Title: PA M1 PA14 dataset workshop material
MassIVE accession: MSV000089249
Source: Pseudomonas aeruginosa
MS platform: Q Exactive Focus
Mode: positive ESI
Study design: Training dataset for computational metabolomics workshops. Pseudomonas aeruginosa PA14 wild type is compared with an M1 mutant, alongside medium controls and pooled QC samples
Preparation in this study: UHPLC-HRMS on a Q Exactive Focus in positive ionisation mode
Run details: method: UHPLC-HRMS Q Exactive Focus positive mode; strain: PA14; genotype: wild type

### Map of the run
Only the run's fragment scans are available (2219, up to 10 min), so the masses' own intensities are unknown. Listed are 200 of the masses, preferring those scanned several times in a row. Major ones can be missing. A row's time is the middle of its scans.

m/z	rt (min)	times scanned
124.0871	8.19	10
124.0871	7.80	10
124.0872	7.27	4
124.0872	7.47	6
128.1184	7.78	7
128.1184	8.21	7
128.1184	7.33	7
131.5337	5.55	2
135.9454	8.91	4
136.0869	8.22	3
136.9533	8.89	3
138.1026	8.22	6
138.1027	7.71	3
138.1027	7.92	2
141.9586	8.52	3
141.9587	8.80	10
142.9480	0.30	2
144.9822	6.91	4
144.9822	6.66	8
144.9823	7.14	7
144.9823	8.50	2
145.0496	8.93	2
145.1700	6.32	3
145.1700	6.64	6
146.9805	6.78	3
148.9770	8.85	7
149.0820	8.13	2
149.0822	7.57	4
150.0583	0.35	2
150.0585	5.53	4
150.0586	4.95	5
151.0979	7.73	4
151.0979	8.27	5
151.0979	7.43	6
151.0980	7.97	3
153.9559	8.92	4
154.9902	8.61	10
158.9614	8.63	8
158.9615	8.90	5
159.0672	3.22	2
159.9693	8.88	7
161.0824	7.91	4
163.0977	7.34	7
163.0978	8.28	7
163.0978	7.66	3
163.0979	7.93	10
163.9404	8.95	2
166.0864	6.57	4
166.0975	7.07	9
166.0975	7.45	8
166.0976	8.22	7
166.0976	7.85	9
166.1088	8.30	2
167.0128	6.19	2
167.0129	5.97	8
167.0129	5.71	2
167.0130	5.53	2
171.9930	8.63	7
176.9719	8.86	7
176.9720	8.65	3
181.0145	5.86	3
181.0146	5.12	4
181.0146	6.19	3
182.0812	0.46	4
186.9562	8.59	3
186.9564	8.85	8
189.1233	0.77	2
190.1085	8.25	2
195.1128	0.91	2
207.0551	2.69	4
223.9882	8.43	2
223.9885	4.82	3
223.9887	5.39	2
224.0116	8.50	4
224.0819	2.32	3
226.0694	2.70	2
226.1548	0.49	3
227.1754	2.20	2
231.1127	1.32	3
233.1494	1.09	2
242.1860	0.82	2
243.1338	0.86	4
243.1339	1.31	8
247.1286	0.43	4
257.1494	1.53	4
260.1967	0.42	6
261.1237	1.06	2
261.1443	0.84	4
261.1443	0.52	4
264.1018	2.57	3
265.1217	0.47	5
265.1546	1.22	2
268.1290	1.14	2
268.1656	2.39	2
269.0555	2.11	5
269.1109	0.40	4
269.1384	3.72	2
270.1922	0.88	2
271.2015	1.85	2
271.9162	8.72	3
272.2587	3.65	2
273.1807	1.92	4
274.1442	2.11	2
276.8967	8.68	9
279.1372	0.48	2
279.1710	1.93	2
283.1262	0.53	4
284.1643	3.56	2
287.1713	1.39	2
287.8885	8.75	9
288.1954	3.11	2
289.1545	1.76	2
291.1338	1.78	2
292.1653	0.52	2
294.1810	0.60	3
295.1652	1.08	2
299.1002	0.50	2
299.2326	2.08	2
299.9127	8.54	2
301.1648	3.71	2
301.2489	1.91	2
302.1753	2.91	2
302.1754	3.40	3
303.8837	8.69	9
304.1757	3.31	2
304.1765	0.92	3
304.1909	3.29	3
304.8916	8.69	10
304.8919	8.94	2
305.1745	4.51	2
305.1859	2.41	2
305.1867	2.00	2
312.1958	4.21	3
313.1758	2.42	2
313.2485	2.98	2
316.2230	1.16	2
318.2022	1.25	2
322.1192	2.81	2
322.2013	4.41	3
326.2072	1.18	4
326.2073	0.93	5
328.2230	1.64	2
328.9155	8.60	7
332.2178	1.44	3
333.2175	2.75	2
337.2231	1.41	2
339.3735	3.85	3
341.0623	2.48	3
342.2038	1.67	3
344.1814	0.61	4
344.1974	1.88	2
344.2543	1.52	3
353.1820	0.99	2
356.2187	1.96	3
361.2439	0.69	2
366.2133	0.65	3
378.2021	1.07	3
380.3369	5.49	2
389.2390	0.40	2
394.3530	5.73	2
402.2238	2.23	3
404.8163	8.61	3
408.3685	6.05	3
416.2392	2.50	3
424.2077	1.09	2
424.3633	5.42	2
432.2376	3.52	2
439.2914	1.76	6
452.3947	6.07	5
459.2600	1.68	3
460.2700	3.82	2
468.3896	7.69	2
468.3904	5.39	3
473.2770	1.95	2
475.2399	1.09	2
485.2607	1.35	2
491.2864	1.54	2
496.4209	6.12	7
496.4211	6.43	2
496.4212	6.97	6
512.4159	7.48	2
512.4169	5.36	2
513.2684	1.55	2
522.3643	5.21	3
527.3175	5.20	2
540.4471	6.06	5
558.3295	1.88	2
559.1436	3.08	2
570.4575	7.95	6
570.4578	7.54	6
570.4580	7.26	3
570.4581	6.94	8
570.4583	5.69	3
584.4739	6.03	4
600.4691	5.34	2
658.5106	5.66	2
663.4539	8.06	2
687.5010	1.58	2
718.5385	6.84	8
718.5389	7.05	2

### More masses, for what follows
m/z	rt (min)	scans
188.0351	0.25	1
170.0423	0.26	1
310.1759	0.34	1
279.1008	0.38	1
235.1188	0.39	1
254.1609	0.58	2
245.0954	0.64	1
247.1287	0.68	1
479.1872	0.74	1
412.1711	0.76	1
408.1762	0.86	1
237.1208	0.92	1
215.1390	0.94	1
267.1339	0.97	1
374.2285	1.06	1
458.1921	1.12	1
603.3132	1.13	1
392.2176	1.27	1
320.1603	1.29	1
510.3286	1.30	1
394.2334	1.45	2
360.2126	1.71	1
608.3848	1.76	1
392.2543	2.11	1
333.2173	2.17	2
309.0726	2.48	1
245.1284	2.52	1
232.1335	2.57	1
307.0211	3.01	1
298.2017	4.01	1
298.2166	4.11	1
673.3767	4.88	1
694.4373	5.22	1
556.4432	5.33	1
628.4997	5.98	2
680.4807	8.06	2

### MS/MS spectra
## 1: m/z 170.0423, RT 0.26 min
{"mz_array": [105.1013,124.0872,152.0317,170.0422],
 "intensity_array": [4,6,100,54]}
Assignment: Tentatively glutamic acid, NC(CCC(=O)O)C(=O)O (C5H9NO4, [M+Na]+). (p = 0.60). Class: Carboxylic acids and derivatives.
Structure candidates for C5H9NO4 [M+Na]+, most likely first: glutamic acid, NC(CCC(=O)O)C(=O)O: 0.60; threo-beta-Methylaspartic acid, CC(C(=O)O)C(N)C(=O)O: 0.05; 3-(Carboxymethylamino)propanoic acid, O=C(O)CCNCC(=O)O: 0.03; none of these: 0.32
Peaks: m/z 170.0422 precursor; m/z 152.0317 C5H7NNaO3+ (H2O lost)

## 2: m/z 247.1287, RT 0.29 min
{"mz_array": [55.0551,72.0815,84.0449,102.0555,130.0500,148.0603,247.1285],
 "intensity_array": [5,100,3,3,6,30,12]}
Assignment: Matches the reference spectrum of Val-Glu. Formula C10H18N2O5, ion [M+H]+, structure CC(C)C(N)C(=O)NC(CCC(=O)O)C(=O)O. Class: Organic acids and derivatives / Carboxylic acids and derivatives.
Peaks: m/z 247.1285 precursor; m/z 148.0603 C5H10NO4+ (piece *NC(CCC(=O)O)C(=O)O); m/z 130.0500 C5H8NO3+ (C5H11NO2 lost); m/z 102.0555 C4H8NO2+ (C6H11NO3 lost); m/z 84.0449 C4H6NO+ (C6H13NO4 lost); m/z 72.0815 C4H10N+ valine immonium; m/z 55.0551 C4H7+ (C6H12N2O5 lost)

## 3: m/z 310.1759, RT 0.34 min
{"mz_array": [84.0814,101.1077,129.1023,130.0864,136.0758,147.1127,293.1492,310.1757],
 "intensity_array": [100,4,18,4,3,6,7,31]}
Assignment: [M+H]+ of C15H23N3O4; a weak lead is H-Lys-Tyr-OH, NCCCCC(N)C(=O)NC(Cc1ccc(O)cc1)C(=O)O or something close to it. (p = 0.58). Class: Carboxylic acids and derivatives.
Peaks: m/z 310.1757 precursor; m/z 293.1492 C15H21N2O4+ (NH3 lost); m/z 147.1127 C6H15N2O2+ (C9H9NO2 lost); m/z 129.1023 C6H13N2O+ (C9H11NO3 lost); m/z 101.1077 C5H13N2+; m/z 84.0814 C5H10N+

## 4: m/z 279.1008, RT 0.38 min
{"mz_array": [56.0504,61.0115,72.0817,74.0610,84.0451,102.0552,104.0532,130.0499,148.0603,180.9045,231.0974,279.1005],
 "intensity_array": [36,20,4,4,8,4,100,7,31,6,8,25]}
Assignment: [M+H]+ of C10H18N2O5S; a weak lead is Met-Glu, CSCCC(N)C(=O)NC(CCC(=O)O)C(=O)O or something close to it. (p = 0.60). Class: Carboxylic acids and derivatives.
Peaks: m/z 279.1005 precursor; m/z 231.0974 C9H15N2O5+ (CH4S lost); m/z 148.0603 C5H10NO4+ (C5H9NOS lost); m/z 130.0499 C5H8NO3+ (C5H11NO2S lost); m/z 104.0532 C4H10NS+ (C6H9NO5 lost); m/z 102.0552 C4H8NO2+ (C6H11NO3S lost); m/z 84.0451 C4H6NO+ (C6H13NO4S lost); m/z 61.0115 C2H5S+; m/z 56.0504 C3H6N+

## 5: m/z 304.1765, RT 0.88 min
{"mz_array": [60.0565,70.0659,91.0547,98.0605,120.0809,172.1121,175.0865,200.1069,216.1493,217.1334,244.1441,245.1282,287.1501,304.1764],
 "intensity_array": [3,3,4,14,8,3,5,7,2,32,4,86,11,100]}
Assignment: Likely N=C(N)NCCCC1NC(=O)C(Cc2ccccc2)NC1=O or a close isomer (C15H21N5O2, [M+H]+). (p = 0.75). Class: Carboxylic acids and derivatives.
Peaks: m/z 304.1764 precursor; m/z 287.1501 C15H19N4O2+ (NH3 lost); m/z 245.1282 C14H17N2O2+ (CH5N3 lost); m/z 244.1441 C14H18N3O+ (CH4N2O lost); m/z 217.1334 C13H17N2O+ (C2H5N3O lost); m/z 200.1069 C13H14NO+ (C2H8N4O lost); m/z 175.0865 C10H11N2O+ (C5H11N3O lost); m/z 120.0809 C8H10N+ (C7H12N4O2 lost); m/z 98.0605 C5H8NO+; m/z 91.0547 C7H7+

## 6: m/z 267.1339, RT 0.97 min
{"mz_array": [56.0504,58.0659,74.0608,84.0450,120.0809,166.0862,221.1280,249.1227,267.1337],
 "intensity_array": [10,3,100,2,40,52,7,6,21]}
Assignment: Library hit: H-Thr-Phe-OH; C13H18N2O4; [M+H]+; CC(O)C(N)C(=O)NC(Cc1ccccc1)C(=O)O. Belongs to Organic acids and derivatives > Carboxylic acids and derivatives.
Peaks: m/z 267.1337 precursor; m/z 249.1227 C13H17N2O3+ (H2O lost); m/z 221.1280 C12H17N2O2+ (CH2O2 lost); m/z 166.0862 C9H12NO2+ (piece *NC(Cc1ccccc1)C(=O)O); m/z 120.0809 C8H10N+ phenylalanine immonium; m/z 84.0450 C4H6NO+ (C9H13NO3 lost); m/z 74.0608 C3H8NO+ (C10H11NO3 lost); m/z 58.0659 C3H8N+; m/z 56.0504 C3H6N+

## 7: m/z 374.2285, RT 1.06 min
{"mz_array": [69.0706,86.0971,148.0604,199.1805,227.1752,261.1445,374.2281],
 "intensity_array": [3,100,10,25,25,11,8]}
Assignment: [M+H]+ of C17H31N3O6; a weak lead is Ile-Ile-Glu, CCC(C)C(N)C(=O)NC(C(=O)NC(CCC(=O)O)C(=O)O)C(C)CC or something close to it. (p = 0.51).
Structure candidates for C17H31N3O6 [M+H]+, most likely first: Ile-Ile-Glu, CCC(C)C(N)C(=O)NC(C(=O)NC(CCC(=O)O)C(=O)O)C(C)CC: 0.17; Leu-Leu-Glu, CC(C)CC(N)C(=O)NC(CC(C)C)C(=O)NC(CCC(=O)O)C(=O)O: 0.10; Ile-Leu-Glu, CCC(C)C(N)C(=O)NC(CC(C)C)C(=O)NC(CCC(=O)O)C(=O)O: 0.07; Leu-Ile-Glu, CCC(C)C(NC(=O)C(N)CC(C)C)C(=O)NC(CCC(=O)O)C(=O)O: 0.05; none of these: 0.61
Peaks: m/z 374.2281 precursor; m/z 261.1445 C11H21N2O5+ (C6H11NO lost); m/z 227.1752 C12H23N2O2+ (C5H9NO4 lost); m/z 199.1805 C11H23N2O+ (C6H9NO5 lost); m/z 148.0604 C5H10NO4+; m/z 86.0971 C5H12N+

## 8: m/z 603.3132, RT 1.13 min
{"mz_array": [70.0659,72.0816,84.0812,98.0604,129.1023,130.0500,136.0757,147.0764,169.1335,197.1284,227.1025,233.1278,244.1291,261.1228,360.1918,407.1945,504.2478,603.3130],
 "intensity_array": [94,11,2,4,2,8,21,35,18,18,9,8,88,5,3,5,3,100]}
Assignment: Likely CC(C)C(N)C(=O)N1CCCC1C(=O)NC(Cc1ccc(O)cc1)C(=O)N1CCCC1C(=O)NC(CCC(N)=O)C(=O)O or a close isomer (C29H42N6O8, [M+H]+). (p = 0.78). Class: Polypeptides.
Peaks: m/z 603.3130 precursor; m/z 261.1228 C14H17N2O3+; m/z 244.1291 C10H18N3O4+; m/z 233.1278 C13H17N2O2+; m/z 227.1025 C10H15N2O4+; m/z 197.1284 C10H17N2O2+; m/z 169.1335 C9H17N2O+; m/z 147.0764 C5H11N2O3+; m/z 136.0757 C8H10NO+; m/z 130.0500 C5H8NO3+; m/z 98.0604 C5H8NO+; m/z 72.0816 C4H10N+; m/z 70.0659 C4H8N+

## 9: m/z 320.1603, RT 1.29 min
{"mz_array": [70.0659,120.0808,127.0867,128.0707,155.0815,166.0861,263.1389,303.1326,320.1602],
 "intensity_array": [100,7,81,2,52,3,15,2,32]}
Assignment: [M+H]+ of C16H21N3O4; a weak lead is Gly-Phe-Pro, NCC(=O)NC(Cc1ccccc1)C(=O)N1CCCC1C(=O)O or something close to it. (p = 0.51).
Structure candidates for C16H21N3O4 [M+H]+, most likely first: Gly-Phe-Pro, NCC(=O)NC(Cc1ccccc1)C(=O)N1CCCC1C(=O)O: 0.34; Gly-Pro-Phe, NCC(=O)N1CCCC1C(=O)NC(Cc1ccccc1)C(=O)O: 0.15; none of these: 0.51
Peaks: m/z 320.1602 precursor; m/z 263.1389 C14H19N2O3+ (C2H3NO lost); m/z 155.0815 C7H11N2O2+ (C9H11NO2 lost); m/z 127.0867 C6H11N2O+ (C10H11NO3 lost); m/z 120.0808 C8H10N+; m/z 70.0659 C4H8N+

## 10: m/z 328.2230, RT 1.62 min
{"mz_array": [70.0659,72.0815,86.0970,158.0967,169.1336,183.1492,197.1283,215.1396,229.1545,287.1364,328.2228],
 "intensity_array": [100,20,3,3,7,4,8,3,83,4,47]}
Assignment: [M+H]+ of C16H29N3O4; a weak lead is Diprotin B, CC(C)CC(NC(=O)C1CCCN1C(=O)C(N)C(C)C)C(=O)O or something close to it. (p = 0.52). Class: Carboxylic acids and derivatives.
Structure candidates for C16H29N3O4 [M+H]+, most likely first: Diprotin B, CC(C)CC(NC(=O)C1CCCN1C(=O)C(N)C(C)C)C(=O)O: 0.30; CCC(C)C(NC(=O)C1CCCN1C(=O)C(N)C(C)C)C(=O)O: 0.11; none of these: 0.59
Peaks: m/z 328.2228 precursor; m/z 229.1545 C11H21N2O3+ (C5H9NO lost); m/z 197.1283 C10H17N2O2+ (C6H13NO2 lost); m/z 183.1492 C10H19N2O+ (C6H11NO3 lost); m/z 169.1336 C9H17N2O+ (C7H13NO3 lost); m/z 72.0815 C4H10N+; m/z 70.0659 C4H8N+

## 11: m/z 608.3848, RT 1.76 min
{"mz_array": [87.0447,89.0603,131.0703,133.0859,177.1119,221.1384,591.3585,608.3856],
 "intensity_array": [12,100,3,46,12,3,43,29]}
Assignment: Best structure, with high confidence: HO-PEG13-OH, OCCOCCOCCOCCOCCOCCOCCOCCOCCOCCOCCOCCOCCO (C26H54O14, [M+NH4]+). (p = 0.95). Class: Organooxygen compounds.
Structure candidates for C26H54O14 [M+NH4]+, most likely first: HO-PEG13-OH, OCCOCCOCCOCCOCCOCCOCCOCCOCCOCCOCCOCCOCCO: 0.95; none of these: 0.05
Peaks: m/z 608.3856 precursor; m/z 591.3585 C26H55O14+ (NH3 lost); m/z 177.1119 C8H17O4+ (piece *CCOCCOCCOCCO); m/z 133.0859 C6H13O3+ (piece *CCOCCOCCO); m/z 89.0603 C4H9O2+ (piece *CCOCCO); m/z 87.0447 C4H7O2+

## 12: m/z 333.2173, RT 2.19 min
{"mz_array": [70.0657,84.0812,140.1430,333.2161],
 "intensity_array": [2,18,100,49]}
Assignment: [M+H]+ of C19H28N2O3; a weak lead is CCCCCN1CCCC1C(=O)NC(Cc1ccccc1)C(=O)O or something close to it. (p = 0.51). Class: Carboxylic acids and derivatives.
Peaks: m/z 333.2161 precursor; m/z 140.1430 C9H18N+ (C10H11NO3 lost); m/z 84.0812 C5H10N+

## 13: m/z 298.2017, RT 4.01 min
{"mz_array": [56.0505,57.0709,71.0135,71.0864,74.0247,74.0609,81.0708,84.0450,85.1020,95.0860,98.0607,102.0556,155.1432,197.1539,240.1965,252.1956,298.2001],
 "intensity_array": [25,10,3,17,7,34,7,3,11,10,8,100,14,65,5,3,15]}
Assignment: [M+H]+, C16H27NO4, CCCCCCCCCC(=O)CC(=O)NC1CCOC1=O, 3-oxo-C12 homoserine lactone [level 2]. (Carboxylic acids and derivatives).
Peaks: m/z 298.2001 precursor; m/z 252.1956 C15H26NO2+ (CH2O2 lost); m/z 240.1965 C14H26NO2+ (C2H2O2 lost); m/z 197.1539 C12H21O2+ (piece *C(=O)CC(=O)CCCCCCCCC); m/z 155.1432 C10H19O+ (piece *C(=O)CCCCCCCCC); m/z 102.0556 C4H8NO2+ (piece *NC1CCOC1=O); m/z 98.0607 C5H8NO+; m/z 95.0860 C7H11+; m/z 85.1020 C6H13+ (piece *CCCCCC); m/z 84.0450 C4H6NO+; m/z 81.0708 C6H9+; m/z 74.0609 C3H8NO+; m/z 71.0864 C5H11+ (piece *CCCCC); m/z 71.0135 C3H3O2+; m/z 57.0709 C4H9+ (piece *CCCC); m/z 56.0505 C3H6N+

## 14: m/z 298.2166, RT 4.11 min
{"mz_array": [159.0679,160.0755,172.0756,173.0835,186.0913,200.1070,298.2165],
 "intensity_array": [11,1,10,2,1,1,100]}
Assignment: C20H27NO, [M+H]+: CCCCCCCCC=CCc1cc(=O)c2ccccc2[nH]1 or an isomer (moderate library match). The spectrum does not place double bonds or branches.
Peaks: m/z 298.2165 precursor; m/z 200.1070 C13H14NO+ (C7H14 lost); m/z 186.0913 C12H12NO+ (C8H16 lost); m/z 173.0835 C11H11NO+•; m/z 172.0756 C11H10NO+ (C9H18 lost); m/z 160.0755 C10H10NO+ (C10H18 lost); m/z 159.0679 C10H9NO+•

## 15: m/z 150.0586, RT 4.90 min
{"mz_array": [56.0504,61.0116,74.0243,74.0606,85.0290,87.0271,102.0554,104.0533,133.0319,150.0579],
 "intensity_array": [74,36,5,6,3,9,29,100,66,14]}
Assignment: C5H11NO2S, seen as [M+H]+. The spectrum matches Methionine, CSCCC(N)C(=O)O (MSI level 2). Stereochemistry is not determined. (Carboxylic acids and derivatives).
Peaks: m/z 150.0579 precursor; m/z 133.0319 C5H9O2S+ (NH3 lost); m/z 104.0533 C4H10NS+ (CH2O2 lost); m/z 102.0554 C4H8NO2+ (CH4S lost); m/z 87.0271 C4H7S+ (CH5NO2 lost); m/z 85.0290 C4H5O2+; m/z 74.0606 C3H8NO+ (C2H4OS lost); m/z 74.0243 C2H4NO2+ (C3H8S lost); m/z 61.0116 C2H5S+ (C3H7NO2 lost); m/z 56.0504 C3H6N+ (C2H6O2S lost)

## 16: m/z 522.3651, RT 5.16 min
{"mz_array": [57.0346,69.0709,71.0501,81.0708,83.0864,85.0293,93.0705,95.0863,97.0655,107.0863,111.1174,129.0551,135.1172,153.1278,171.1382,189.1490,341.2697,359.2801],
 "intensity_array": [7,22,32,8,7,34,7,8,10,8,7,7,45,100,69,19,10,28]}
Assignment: [M+NH4]+ of C26H48O9: Rha-C10-C10, CCCCCCCC(CC(=O)O)OC(=O)CC(CCCCCCC)OC1OC(C)C(O)C(O)C1O, or an isomer much like it. (p = 0.94). Class: Fatty Acyls.
Structure candidates for C26H48O9 [M+NH4]+, most likely first: Rha-C10-C10, CCCCCCCC(CC(=O)O)OC(=O)CC(CCCCCCC)OC1OC(C)C(O)C(O)C1O: 0.48; CCCCCCCCCCCC(CC(=O)OC(CCC)CC(=O)O)OC1OC(C)C(O)C(O)C1O: 0.07; none of these: 0.45
Peaks: m/z 359.2801 C20H39O5+ (C6H13NO4 lost); m/z 341.2697 C20H37O4+ (C6H15NO5 lost); m/z 189.1490 C10H21O3+; m/z 171.1382 C10H19O2+; m/z 153.1278 C10H17O+; m/z 135.1172 C10H15+; m/z 129.0551 C6H9O3+; m/z 111.1174 C8H15+; m/z 107.0863 C8H11+; m/z 97.0655 C6H9O+; m/z 95.0863 C7H11+; m/z 93.0705 C7H9+; m/z 85.0293 C4H5O2+; m/z 83.0864 C6H11+; m/z 81.0708 C6H9+; m/z 71.0501 C4H7O+; m/z 69.0709 C5H9+

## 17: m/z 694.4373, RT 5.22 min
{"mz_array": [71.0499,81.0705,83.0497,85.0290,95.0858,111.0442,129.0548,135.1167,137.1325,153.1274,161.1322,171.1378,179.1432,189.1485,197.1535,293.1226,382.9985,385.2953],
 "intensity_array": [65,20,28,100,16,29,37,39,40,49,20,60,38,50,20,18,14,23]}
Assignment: [M+NH4]+ of C34H60O13; a weak lead is CCCCCCC=CCC(CC(=O)O)OC(=O)CC(CCCCCCC)OC1OC(C)C(O)C(O)C1OC1OC(C)C(O)C(O)C1O or something close to it. (p = 0.52). Class: Fatty Acyls.
Structure candidates for C34H60O13 [M+NH4]+, most likely first: CCCCCCC=CCC(CC(=O)O)OC(=O)CC(CCCCCCC)OC1OC(C)C(O)C(O)C1OC1OC(C)C(O)C(O)C1O: 0.17; CCCCCC=CCCC(CC(=O)OC(CCCCCCC)CC(=O)O)OC1OC(C)C(O)C(O)C1OC1OC(C)C(O)C(O)C1O: 0.03; none of these: 0.80
Peaks: m/z 385.2953 C22H41O5+; m/z 293.1226 C12H21O8+; m/z 197.1535 C12H21O2+; m/z 189.1485 C10H21O3+; m/z 179.1432 C12H19O+; m/z 171.1378 C10H19O2+; m/z 161.1322 C12H17+; m/z 153.1274 C10H17O+; m/z 137.1325 C10H17+; m/z 135.1167 C10H15+; m/z 129.0548 C6H9O3+; m/z 111.0442 C6H7O2+; m/z 95.0858 C7H11+; m/z 85.0290 C4H5O2+; m/z 83.0497 C5H7O+; m/z 81.0705 C6H9+; m/z 71.0499 C4H7O+

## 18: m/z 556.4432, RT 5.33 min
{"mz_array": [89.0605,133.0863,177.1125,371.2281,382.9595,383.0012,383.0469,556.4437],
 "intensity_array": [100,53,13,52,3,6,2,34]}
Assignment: Likely Octaethylene glycol monododecyl ether, CCCCCCCCCCCCOCCOCCOCCOCCOCCOCCOCCOCCO or a close isomer (C28H58O9, [M+NH4]+). (p = 0.74). Class: Organooxygen compounds.
Peaks: m/z 556.4437 precursor; m/z 371.2281 C16H35O9+ (C12H27N lost); m/z 177.1125 C8H17O4+; m/z 133.0863 C6H13O3+; m/z 89.0605 C4H9O2+

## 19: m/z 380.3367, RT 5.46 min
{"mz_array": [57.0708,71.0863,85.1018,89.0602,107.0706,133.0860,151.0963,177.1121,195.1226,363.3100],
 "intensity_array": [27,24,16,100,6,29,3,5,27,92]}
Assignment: Likely 3,6,9,12-Tetraoxatetracosan-1-ol, CCCCCCCCCCCCOCCOCCOCCOCCO or a close isomer (C20H42O5, [M+NH4]+). (p = 0.78). Class: Organooxygen compounds.
Peaks: m/z 363.3100 C20H43O5+ (NH3 lost); m/z 195.1226 C8H19O5+ (C12H27N lost); m/z 107.0706 C4H11O3+; m/z 85.1018 C6H13+; m/z 71.0863 C5H11+; m/z 57.0708 C4H9+

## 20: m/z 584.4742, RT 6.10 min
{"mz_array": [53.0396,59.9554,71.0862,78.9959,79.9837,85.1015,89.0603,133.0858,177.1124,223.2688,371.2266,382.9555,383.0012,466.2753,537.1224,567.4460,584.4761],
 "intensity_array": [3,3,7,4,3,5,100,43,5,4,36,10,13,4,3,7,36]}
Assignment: [M+NH4]+ of C30H62O9; a weak lead is CCCCCCCCCCCCCCOCCOCCOCCOCCOCCOCCOCCOCCO or something close to it. (p = 0.69). Class: Organooxygen compounds.
Peaks: m/z 584.4761 precursor; m/z 567.4460 C30H63O9+ (NH3 lost); m/z 371.2266 C16H35O9+; m/z 177.1124 C8H17O4+; m/z 133.0858 C6H13O3+; m/z 89.0603 C4H9O2+; m/z 85.1015 C6H13+; m/z 71.0862 C5H11+

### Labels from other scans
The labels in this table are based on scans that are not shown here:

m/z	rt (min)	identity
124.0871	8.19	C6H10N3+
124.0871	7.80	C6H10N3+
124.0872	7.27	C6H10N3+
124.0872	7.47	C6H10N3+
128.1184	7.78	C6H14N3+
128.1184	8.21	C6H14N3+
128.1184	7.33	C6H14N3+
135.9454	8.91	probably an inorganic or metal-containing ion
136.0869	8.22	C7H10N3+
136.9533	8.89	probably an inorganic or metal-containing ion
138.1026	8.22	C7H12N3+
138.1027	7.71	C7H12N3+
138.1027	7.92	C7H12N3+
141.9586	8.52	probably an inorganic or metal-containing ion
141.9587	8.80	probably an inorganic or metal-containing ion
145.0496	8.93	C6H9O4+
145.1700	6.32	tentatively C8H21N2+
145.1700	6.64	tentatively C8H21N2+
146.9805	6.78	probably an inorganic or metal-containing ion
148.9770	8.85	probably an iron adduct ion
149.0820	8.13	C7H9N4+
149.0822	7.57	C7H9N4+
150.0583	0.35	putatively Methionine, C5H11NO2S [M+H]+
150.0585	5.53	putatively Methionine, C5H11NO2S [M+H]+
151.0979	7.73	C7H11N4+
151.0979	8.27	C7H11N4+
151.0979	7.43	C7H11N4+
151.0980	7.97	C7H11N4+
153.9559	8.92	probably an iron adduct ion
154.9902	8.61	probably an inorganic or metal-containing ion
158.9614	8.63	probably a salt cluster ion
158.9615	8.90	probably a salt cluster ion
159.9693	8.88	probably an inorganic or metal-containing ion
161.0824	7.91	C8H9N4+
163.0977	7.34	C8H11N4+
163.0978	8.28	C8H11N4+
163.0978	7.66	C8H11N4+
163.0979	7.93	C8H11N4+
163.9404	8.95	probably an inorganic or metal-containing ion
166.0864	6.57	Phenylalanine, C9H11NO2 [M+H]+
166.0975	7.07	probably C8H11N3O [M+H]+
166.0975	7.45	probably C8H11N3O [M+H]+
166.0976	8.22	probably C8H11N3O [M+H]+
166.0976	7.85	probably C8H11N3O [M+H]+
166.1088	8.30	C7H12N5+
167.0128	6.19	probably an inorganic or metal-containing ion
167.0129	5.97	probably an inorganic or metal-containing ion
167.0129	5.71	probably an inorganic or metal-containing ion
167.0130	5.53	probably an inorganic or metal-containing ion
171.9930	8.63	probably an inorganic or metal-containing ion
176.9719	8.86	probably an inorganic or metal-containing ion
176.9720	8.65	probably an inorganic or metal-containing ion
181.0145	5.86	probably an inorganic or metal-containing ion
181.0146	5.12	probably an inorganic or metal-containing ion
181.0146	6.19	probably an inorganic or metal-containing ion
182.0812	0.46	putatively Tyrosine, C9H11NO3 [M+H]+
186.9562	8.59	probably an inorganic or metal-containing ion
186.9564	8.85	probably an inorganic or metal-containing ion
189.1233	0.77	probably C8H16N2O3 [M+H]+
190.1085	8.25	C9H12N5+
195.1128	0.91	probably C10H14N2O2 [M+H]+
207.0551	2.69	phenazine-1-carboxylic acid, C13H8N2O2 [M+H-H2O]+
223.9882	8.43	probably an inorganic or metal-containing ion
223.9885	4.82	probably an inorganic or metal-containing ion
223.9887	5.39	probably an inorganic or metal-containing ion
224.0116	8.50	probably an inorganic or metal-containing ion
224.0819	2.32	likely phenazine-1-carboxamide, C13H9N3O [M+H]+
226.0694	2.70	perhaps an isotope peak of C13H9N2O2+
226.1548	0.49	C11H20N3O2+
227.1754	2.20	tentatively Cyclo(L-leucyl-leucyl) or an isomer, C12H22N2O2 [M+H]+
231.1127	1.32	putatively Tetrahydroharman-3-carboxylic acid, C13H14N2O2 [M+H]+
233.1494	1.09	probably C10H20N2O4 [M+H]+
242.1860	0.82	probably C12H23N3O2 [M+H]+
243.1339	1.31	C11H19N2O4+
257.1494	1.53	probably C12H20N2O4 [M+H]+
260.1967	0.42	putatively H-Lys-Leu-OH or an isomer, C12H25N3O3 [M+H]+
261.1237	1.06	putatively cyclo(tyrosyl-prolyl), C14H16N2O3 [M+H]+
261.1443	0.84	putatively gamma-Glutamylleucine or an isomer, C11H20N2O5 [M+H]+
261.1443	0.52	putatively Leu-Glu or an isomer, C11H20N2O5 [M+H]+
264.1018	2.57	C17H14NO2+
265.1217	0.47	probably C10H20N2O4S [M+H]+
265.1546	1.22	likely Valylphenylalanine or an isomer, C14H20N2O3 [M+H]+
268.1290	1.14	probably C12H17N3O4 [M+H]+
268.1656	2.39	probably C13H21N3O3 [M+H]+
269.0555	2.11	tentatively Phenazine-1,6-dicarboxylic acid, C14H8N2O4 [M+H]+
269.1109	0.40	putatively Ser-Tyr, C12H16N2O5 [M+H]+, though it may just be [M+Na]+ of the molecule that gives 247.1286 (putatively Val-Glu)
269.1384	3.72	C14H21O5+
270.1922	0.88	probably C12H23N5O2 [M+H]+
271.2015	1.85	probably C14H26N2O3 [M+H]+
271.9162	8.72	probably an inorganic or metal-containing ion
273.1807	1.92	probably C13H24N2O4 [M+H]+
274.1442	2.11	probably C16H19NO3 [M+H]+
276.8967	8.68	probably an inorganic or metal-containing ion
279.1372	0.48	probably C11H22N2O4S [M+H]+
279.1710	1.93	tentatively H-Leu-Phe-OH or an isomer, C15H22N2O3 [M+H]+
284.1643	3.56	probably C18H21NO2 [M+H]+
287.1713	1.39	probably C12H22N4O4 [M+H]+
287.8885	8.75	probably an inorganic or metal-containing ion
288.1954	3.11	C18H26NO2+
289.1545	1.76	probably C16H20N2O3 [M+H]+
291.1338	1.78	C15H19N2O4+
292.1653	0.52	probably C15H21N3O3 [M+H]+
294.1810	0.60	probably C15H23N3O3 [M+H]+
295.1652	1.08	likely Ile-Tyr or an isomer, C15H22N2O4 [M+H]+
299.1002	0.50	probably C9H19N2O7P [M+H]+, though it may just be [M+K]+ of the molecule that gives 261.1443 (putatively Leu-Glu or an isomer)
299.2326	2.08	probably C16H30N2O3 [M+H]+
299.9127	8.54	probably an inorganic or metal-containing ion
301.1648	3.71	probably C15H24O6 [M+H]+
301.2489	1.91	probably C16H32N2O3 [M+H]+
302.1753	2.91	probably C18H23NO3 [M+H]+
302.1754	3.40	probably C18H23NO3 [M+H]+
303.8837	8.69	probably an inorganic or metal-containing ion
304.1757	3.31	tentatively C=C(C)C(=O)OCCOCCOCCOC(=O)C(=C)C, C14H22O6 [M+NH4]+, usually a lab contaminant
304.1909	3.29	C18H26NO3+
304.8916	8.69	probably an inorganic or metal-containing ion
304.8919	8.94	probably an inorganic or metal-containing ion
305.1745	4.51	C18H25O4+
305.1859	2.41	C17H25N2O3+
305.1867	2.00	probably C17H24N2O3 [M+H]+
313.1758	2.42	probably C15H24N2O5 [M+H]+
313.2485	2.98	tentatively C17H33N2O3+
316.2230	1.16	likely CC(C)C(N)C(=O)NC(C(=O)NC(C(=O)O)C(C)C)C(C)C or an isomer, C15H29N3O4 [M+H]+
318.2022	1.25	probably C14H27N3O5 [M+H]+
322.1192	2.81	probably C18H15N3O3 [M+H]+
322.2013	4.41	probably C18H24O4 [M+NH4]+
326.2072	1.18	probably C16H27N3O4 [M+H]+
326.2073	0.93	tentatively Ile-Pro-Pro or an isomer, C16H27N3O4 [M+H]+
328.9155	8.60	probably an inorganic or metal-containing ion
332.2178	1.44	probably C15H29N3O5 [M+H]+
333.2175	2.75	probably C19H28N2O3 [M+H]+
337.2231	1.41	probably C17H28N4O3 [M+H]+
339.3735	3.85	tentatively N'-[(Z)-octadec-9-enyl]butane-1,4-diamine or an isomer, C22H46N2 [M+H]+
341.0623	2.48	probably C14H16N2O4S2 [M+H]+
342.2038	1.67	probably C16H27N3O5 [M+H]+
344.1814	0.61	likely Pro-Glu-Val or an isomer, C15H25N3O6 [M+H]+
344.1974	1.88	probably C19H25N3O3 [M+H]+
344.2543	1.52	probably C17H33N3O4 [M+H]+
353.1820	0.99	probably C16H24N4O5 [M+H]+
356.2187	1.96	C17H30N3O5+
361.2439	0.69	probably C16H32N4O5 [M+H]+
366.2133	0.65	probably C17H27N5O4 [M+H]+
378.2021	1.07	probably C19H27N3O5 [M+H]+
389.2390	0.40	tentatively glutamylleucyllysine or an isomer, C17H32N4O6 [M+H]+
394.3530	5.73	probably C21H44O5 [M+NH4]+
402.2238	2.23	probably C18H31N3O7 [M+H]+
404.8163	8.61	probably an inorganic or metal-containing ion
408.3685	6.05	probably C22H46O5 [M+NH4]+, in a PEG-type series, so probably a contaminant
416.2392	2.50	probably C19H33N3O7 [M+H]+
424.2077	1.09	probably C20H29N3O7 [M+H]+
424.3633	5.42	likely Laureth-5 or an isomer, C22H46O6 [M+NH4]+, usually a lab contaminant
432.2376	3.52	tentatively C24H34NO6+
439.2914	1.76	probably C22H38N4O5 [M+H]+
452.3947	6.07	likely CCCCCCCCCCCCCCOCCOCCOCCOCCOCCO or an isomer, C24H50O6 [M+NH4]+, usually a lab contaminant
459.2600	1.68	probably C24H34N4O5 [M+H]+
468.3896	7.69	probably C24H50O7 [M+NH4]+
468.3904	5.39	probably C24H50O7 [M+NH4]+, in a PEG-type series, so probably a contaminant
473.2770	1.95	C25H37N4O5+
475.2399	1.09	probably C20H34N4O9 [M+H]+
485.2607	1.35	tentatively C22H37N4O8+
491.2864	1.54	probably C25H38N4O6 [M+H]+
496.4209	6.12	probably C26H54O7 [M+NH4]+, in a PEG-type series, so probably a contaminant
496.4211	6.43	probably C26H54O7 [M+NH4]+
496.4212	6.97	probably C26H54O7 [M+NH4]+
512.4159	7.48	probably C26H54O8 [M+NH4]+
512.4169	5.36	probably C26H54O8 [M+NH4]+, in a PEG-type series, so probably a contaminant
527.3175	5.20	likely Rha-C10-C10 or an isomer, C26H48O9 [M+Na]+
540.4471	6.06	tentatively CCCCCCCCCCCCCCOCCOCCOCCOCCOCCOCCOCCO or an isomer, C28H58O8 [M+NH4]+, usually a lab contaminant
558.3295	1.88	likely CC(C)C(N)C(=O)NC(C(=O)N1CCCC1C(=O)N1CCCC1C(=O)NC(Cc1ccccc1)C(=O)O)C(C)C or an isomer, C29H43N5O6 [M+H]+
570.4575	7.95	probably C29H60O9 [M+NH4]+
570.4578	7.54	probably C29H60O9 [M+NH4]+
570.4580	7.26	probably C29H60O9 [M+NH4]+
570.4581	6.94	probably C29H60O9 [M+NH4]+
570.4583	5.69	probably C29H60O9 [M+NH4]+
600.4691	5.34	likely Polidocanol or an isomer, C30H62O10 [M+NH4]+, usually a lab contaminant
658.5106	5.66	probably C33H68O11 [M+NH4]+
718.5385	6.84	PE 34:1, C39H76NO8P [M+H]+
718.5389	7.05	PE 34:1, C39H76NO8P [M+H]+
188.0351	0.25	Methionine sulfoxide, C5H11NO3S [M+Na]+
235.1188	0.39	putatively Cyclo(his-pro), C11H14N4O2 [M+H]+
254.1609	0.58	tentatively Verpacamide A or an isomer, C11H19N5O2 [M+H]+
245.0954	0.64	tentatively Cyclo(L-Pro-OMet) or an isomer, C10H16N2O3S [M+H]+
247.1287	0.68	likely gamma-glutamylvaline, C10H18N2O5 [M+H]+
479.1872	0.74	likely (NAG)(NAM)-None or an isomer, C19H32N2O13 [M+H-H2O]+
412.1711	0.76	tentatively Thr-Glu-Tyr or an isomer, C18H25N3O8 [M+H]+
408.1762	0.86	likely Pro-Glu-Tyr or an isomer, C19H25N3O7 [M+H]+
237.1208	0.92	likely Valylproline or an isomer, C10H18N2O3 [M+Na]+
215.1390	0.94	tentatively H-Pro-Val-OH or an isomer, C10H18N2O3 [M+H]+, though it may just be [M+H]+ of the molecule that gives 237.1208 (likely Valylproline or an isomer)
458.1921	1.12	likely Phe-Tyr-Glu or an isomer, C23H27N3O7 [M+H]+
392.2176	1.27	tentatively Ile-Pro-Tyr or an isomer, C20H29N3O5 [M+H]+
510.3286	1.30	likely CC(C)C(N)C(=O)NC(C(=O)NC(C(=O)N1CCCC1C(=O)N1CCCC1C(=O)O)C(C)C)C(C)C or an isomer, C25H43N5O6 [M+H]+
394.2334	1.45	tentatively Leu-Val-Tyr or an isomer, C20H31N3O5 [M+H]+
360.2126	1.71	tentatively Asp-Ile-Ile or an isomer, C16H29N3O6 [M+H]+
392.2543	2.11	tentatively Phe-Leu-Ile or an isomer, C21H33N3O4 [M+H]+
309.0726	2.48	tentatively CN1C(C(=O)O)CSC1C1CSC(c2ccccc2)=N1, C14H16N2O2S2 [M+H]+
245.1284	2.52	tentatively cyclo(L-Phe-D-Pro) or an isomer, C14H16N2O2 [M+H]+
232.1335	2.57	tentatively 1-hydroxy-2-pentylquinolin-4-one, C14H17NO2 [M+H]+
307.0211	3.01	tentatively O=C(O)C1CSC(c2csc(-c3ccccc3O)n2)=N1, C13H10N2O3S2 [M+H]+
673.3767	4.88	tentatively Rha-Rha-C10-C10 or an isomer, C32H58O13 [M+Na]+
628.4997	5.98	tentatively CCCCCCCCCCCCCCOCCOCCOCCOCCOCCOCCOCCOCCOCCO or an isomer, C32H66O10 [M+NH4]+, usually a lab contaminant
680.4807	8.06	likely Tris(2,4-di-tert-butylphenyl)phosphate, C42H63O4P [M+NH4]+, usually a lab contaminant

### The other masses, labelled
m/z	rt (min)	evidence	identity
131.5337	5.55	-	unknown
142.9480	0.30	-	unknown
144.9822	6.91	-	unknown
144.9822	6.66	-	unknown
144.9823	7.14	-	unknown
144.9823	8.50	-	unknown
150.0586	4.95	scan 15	putatively Methionine, C5H11NO2S [M+H]+
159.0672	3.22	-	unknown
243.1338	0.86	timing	probably [M+H-H2O]+ of the molecule that gives 261.1443 (putatively gamma-Glutamylleucine or an isomer)
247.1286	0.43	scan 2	putatively Val-Glu, C10H18N2O5 [M+H]+
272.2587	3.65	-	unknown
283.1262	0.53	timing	probably [M+Na]+ of the molecule that gives 261.1443 (putatively Leu-Glu or an isomer)
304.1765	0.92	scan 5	likely N=C(N)NCCCC1NC(=O)C(Cc2ccccc2)NC1=O or an isomer, C15H21N5O2 [M+H]+
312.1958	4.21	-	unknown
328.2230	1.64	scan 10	tentatively Diprotin B or an isomer, C16H29N3O4 [M+H]+
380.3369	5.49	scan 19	likely 3,6,9,12-Tetraoxatetracosan-1-ol or an isomer, C20H42O5 [M+NH4]+, usually a lab contaminant
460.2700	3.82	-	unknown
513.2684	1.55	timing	probably [M+Na]+ of the molecule that gives 491.2864 (C25H38N4O6)
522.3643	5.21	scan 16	Rha-C10-C10 or an isomer, C26H48O9 [M+NH4]+
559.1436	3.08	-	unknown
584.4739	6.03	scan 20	tentatively CCCCCCCCCCCCCCOCCOCCOCCOCCOCCOCCOCCOCCO or an isomer, C30H62O9 [M+NH4]+, usually a lab contaminant
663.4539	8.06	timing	probably [M+H]+ of the molecule that gives 680.4807 (likely Tris(2,4-di-tert-butylphenyl)phosphate), usually a lab contaminant
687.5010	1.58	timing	probably [2M+H]+ of the molecule that gives 344.2543 (C17H33N3O4)
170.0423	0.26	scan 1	tentatively glutamic acid, C5H9NO4 [M+Na]+
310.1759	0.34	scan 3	tentatively H-Lys-Tyr-OH or an isomer, C15H23N3O4 [M+H]+
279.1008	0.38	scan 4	tentatively Met-Glu or an isomer, C10H18N2O5S [M+H]+
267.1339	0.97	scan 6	putatively H-Thr-Phe-OH, C13H18N2O4 [M+H]+
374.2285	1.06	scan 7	tentatively Ile-Ile-Glu or an isomer, C17H31N3O6 [M+H]+
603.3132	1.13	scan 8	likely CC(C)C(N)C(=O)N1CCCC1C(=O)NC(Cc1ccc(O)cc1)C(=O)N1CCCC1C(=O)NC(CCC(N)=O)C(=O)O or an isomer, C29H42N6O8 [M+H]+
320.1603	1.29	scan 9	tentatively Gly-Phe-Pro or an isomer, C16H21N3O4 [M+H]+
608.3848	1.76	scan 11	HO-PEG13-OH, C26H54O14 [M+NH4]+, usually a lab contaminant
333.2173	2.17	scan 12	tentatively CCCCCN1CCCC1C(=O)NC(Cc1ccccc1)C(=O)O or an isomer, C19H28N2O3 [M+H]+
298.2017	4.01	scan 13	putatively 3-oxo-C12 homoserine lactone, C16H27NO4 [M+H]+
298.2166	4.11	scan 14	tentatively CCCCCCCCC=CCc1cc(=O)c2ccccc2[nH]1 or an isomer, C20H27NO [M+H]+
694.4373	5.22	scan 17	tentatively CCCCCCC=CCC(CC(=O)O)OC(=O)CC(CCCCCCC)OC1OC(C)C(O)C(O)C1OC1OC(C)C(O)C(O)C1O or an isomer, C34H60O13 [M+NH4]+
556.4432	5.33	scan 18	likely Octaethylene glycol monododecyl ether or an isomer, C28H58O9 [M+NH4]+, usually a lab contaminant

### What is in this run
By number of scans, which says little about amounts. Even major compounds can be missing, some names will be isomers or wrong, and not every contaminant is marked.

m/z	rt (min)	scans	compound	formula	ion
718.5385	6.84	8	PE 34:1	C39H76NO8P	[M+H]+
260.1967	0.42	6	putatively H-Lys-Leu-OH or an isomer	C12H25N3O3	[M+H]+
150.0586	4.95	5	putatively Methionine	C5H11NO2S	[M+H]+
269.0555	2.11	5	tentatively Phenazine-1,6-dicarboxylic acid	C14H8N2O4	[M+H]+
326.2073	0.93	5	tentatively Ile-Pro-Pro or an isomer	C16H27N3O4	[M+H]+
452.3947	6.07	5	likely CCCCCCCCCCCCCCOCCOCCOCCOCCOCCO or an isomer, usually a lab contaminant	C24H50O6	[M+NH4]+
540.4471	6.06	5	tentatively CCCCCCCCCCCCCCOCCOCCOCCOCCOCCOCCOCCO or an isomer, usually a lab contaminant	C28H58O8	[M+NH4]+
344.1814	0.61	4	likely Pro-Glu-Val or an isomer	C15H25N3O6	[M+H]+
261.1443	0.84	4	putatively gamma-Glutamylleucine or an isomer	C11H20N2O5	[M+H]+
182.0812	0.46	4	putatively Tyrosine	C9H11NO3	[M+H]+
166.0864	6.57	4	Phenylalanine	C9H11NO2	[M+H]+
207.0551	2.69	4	phenazine-1-carboxylic acid	C13H8N2O2	[M+H-H2O]+
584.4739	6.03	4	tentatively CCCCCCCCCCCCCCOCCOCCOCCOCCOCCOCCOCCOCCO or an isomer, usually a lab contaminant	C30H62O9	[M+NH4]+
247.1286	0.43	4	putatively Val-Glu	C10H18N2O5	[M+H]+
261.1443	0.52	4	putatively Leu-Glu or an isomer	C11H20N2O5	[M+H]+
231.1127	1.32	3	putatively Tetrahydroharman-3-carboxylic acid	C13H14N2O2	[M+H]+
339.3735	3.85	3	tentatively N'-[(Z)-octadec-9-enyl]butane-1,4-diamine or an isomer	C22H46N2	[M+H]+
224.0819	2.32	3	likely phenazine-1-carboxamide	C13H9N3O	[M+H]+
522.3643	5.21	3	Rha-C10-C10 or an isomer	C26H48O9	[M+NH4]+
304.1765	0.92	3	likely N=C(N)NCCCC1NC(=O)C(Cc2ccccc2)NC1=O or an isomer	C15H21N5O2	[M+H]+
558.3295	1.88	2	likely CC(C)C(N)C(=O)NC(C(=O)N1CCCC1C(=O)N1CCCC1C(=O)NC(Cc1ccccc1)C(=O)O)C(C)C or an isomer	C29H43N5O6	[M+H]+
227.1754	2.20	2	tentatively Cyclo(L-leucyl-leucyl) or an isomer	C12H22N2O2	[M+H]+
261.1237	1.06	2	putatively cyclo(tyrosyl-prolyl)	C14H16N2O3	[M+H]+
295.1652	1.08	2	likely Ile-Tyr or an isomer	C15H22N2O4	[M+H]+
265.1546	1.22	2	likely Valylphenylalanine or an isomer	C14H20N2O3	[M+H]+
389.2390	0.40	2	tentatively glutamylleucyllysine or an isomer	C17H32N4O6	[M+H]+
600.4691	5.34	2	likely Polidocanol or an isomer, usually a lab contaminant	C30H62O10	[M+NH4]+
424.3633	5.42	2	likely Laureth-5 or an isomer, usually a lab contaminant	C22H46O6	[M+NH4]+
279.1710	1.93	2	tentatively H-Leu-Phe-OH or an isomer	C15H22N2O3	[M+H]+
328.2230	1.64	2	tentatively Diprotin B or an isomer	C16H29N3O4	[M+H]+
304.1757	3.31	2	tentatively C=C(C)C(=O)OCCOCCOCCOC(=O)C(=C)C, usually a lab contaminant	C14H22O6	[M+NH4]+
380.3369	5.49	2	likely 3,6,9,12-Tetraoxatetracosan-1-ol or an isomer, usually a lab contaminant	C20H42O5	[M+NH4]+
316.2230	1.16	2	likely CC(C)C(N)C(=O)NC(C(=O)NC(C(=O)O)C(C)C)C(C)C or an isomer	C15H29N3O4	[M+H]+
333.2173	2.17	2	tentatively CCCCCN1CCCC1C(=O)NC(Cc1ccccc1)C(=O)O or an isomer	C19H28N2O3	[M+H]+
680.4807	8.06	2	likely Tris(2,4-di-tert-butylphenyl)phosphate, usually a lab contaminant	C42H63O4P	[M+NH4]+
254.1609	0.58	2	tentatively Verpacamide A or an isomer	C11H19N5O2	[M+H]+
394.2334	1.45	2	tentatively Leu-Val-Tyr or an isomer	C20H31N3O5	[M+H]+
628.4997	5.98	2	tentatively CCCCCCCCCCCCCCOCCOCCOCCOCCOCCOCCOCCOCCOCCO or an isomer, usually a lab contaminant	C32H66O10	[M+NH4]+
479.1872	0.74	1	likely (NAG)(NAM)-None or an isomer	C19H32N2O13	[M+H-H2O]+
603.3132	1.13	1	likely CC(C)C(N)C(=O)N1CCCC1C(=O)NC(Cc1ccc(O)cc1)C(=O)N1CCCC1C(=O)NC(CCC(N)=O)C(=O)O or an isomer	C29H42N6O8	[M+H]+
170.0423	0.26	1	tentatively glutamic acid	C5H9NO4	[M+Na]+
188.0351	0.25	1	Methionine sulfoxide	C5H11NO3S	[M+Na]+
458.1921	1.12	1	likely Phe-Tyr-Glu or an isomer	C23H27N3O7	[M+H]+
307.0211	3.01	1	tentatively O=C(O)C1CSC(c2csc(-c3ccccc3O)n2)=N1	C13H10N2O3S2	[M+H]+
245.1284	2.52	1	tentatively cyclo(L-Phe-D-Pro) or an isomer	C14H16N2O2	[M+H]+
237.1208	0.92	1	likely Valylproline or an isomer	C10H18N2O3	[M+Na]+
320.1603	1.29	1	tentatively Gly-Phe-Pro or an isomer	C16H21N3O4	[M+H]+
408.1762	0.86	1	likely Pro-Glu-Tyr or an isomer	C19H25N3O7	[M+H]+
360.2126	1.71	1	tentatively Asp-Ile-Ile or an isomer	C16H29N3O6	[M+H]+
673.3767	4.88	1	tentatively Rha-Rha-C10-C10 or an isomer	C32H58O13	[M+Na]+
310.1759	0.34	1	tentatively H-Lys-Tyr-OH or an isomer	C15H23N3O4	[M+H]+
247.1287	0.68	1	likely gamma-glutamylvaline	C10H18N2O5	[M+H]+
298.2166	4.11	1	tentatively CCCCCCCCC=CCc1cc(=O)c2ccccc2[nH]1 or an isomer	C20H27NO	[M+H]+
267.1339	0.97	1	putatively H-Thr-Phe-OH	C13H18N2O4	[M+H]+
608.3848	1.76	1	HO-PEG13-OH, usually a lab contaminant	C26H54O14	[M+NH4]+
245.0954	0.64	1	tentatively Cyclo(L-Pro-OMet) or an isomer	C10H16N2O3S	[M+H]+
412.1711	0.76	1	tentatively Thr-Glu-Tyr or an isomer	C18H25N3O8	[M+H]+
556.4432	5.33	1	likely Octaethylene glycol monododecyl ether or an isomer, usually a lab contaminant	C28H58O9	[M+NH4]+
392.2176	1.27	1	tentatively Ile-Pro-Tyr or an isomer	C20H29N3O5	[M+H]+
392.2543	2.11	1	tentatively Phe-Leu-Ile or an isomer	C21H33N3O4	[M+H]+
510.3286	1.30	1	likely CC(C)C(N)C(=O)NC(C(=O)NC(C(=O)N1CCCC1C(=O)N1CCCC1C(=O)O)C(C)C)C(C)C or an isomer	C25H43N5O6	[M+H]+
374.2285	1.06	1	tentatively Ile-Ile-Glu or an isomer	C17H31N3O6	[M+H]+
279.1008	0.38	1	tentatively Met-Glu or an isomer	C10H18N2O5S	[M+H]+
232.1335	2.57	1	tentatively 1-hydroxy-2-pentylquinolin-4-one	C14H17NO2	[M+H]+
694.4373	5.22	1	tentatively CCCCCCC=CCC(CC(=O)O)OC(=O)CC(CCCCCCC)OC1OC(C)C(O)C(O)C1OC1OC(C)C(O)C(O)C1O or an isomer	C34H60O13	[M+NH4]+
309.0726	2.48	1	tentatively CN1C(C(=O)O)CSC1C1CSC(c2ccccc2)=N1	C14H16N2O2S2	[M+H]+
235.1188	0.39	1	putatively Cyclo(his-pro)	C11H14N4O2	[M+H]+
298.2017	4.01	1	putatively 3-oxo-C12 homoserine lactone	C16H27NO4	[M+H]+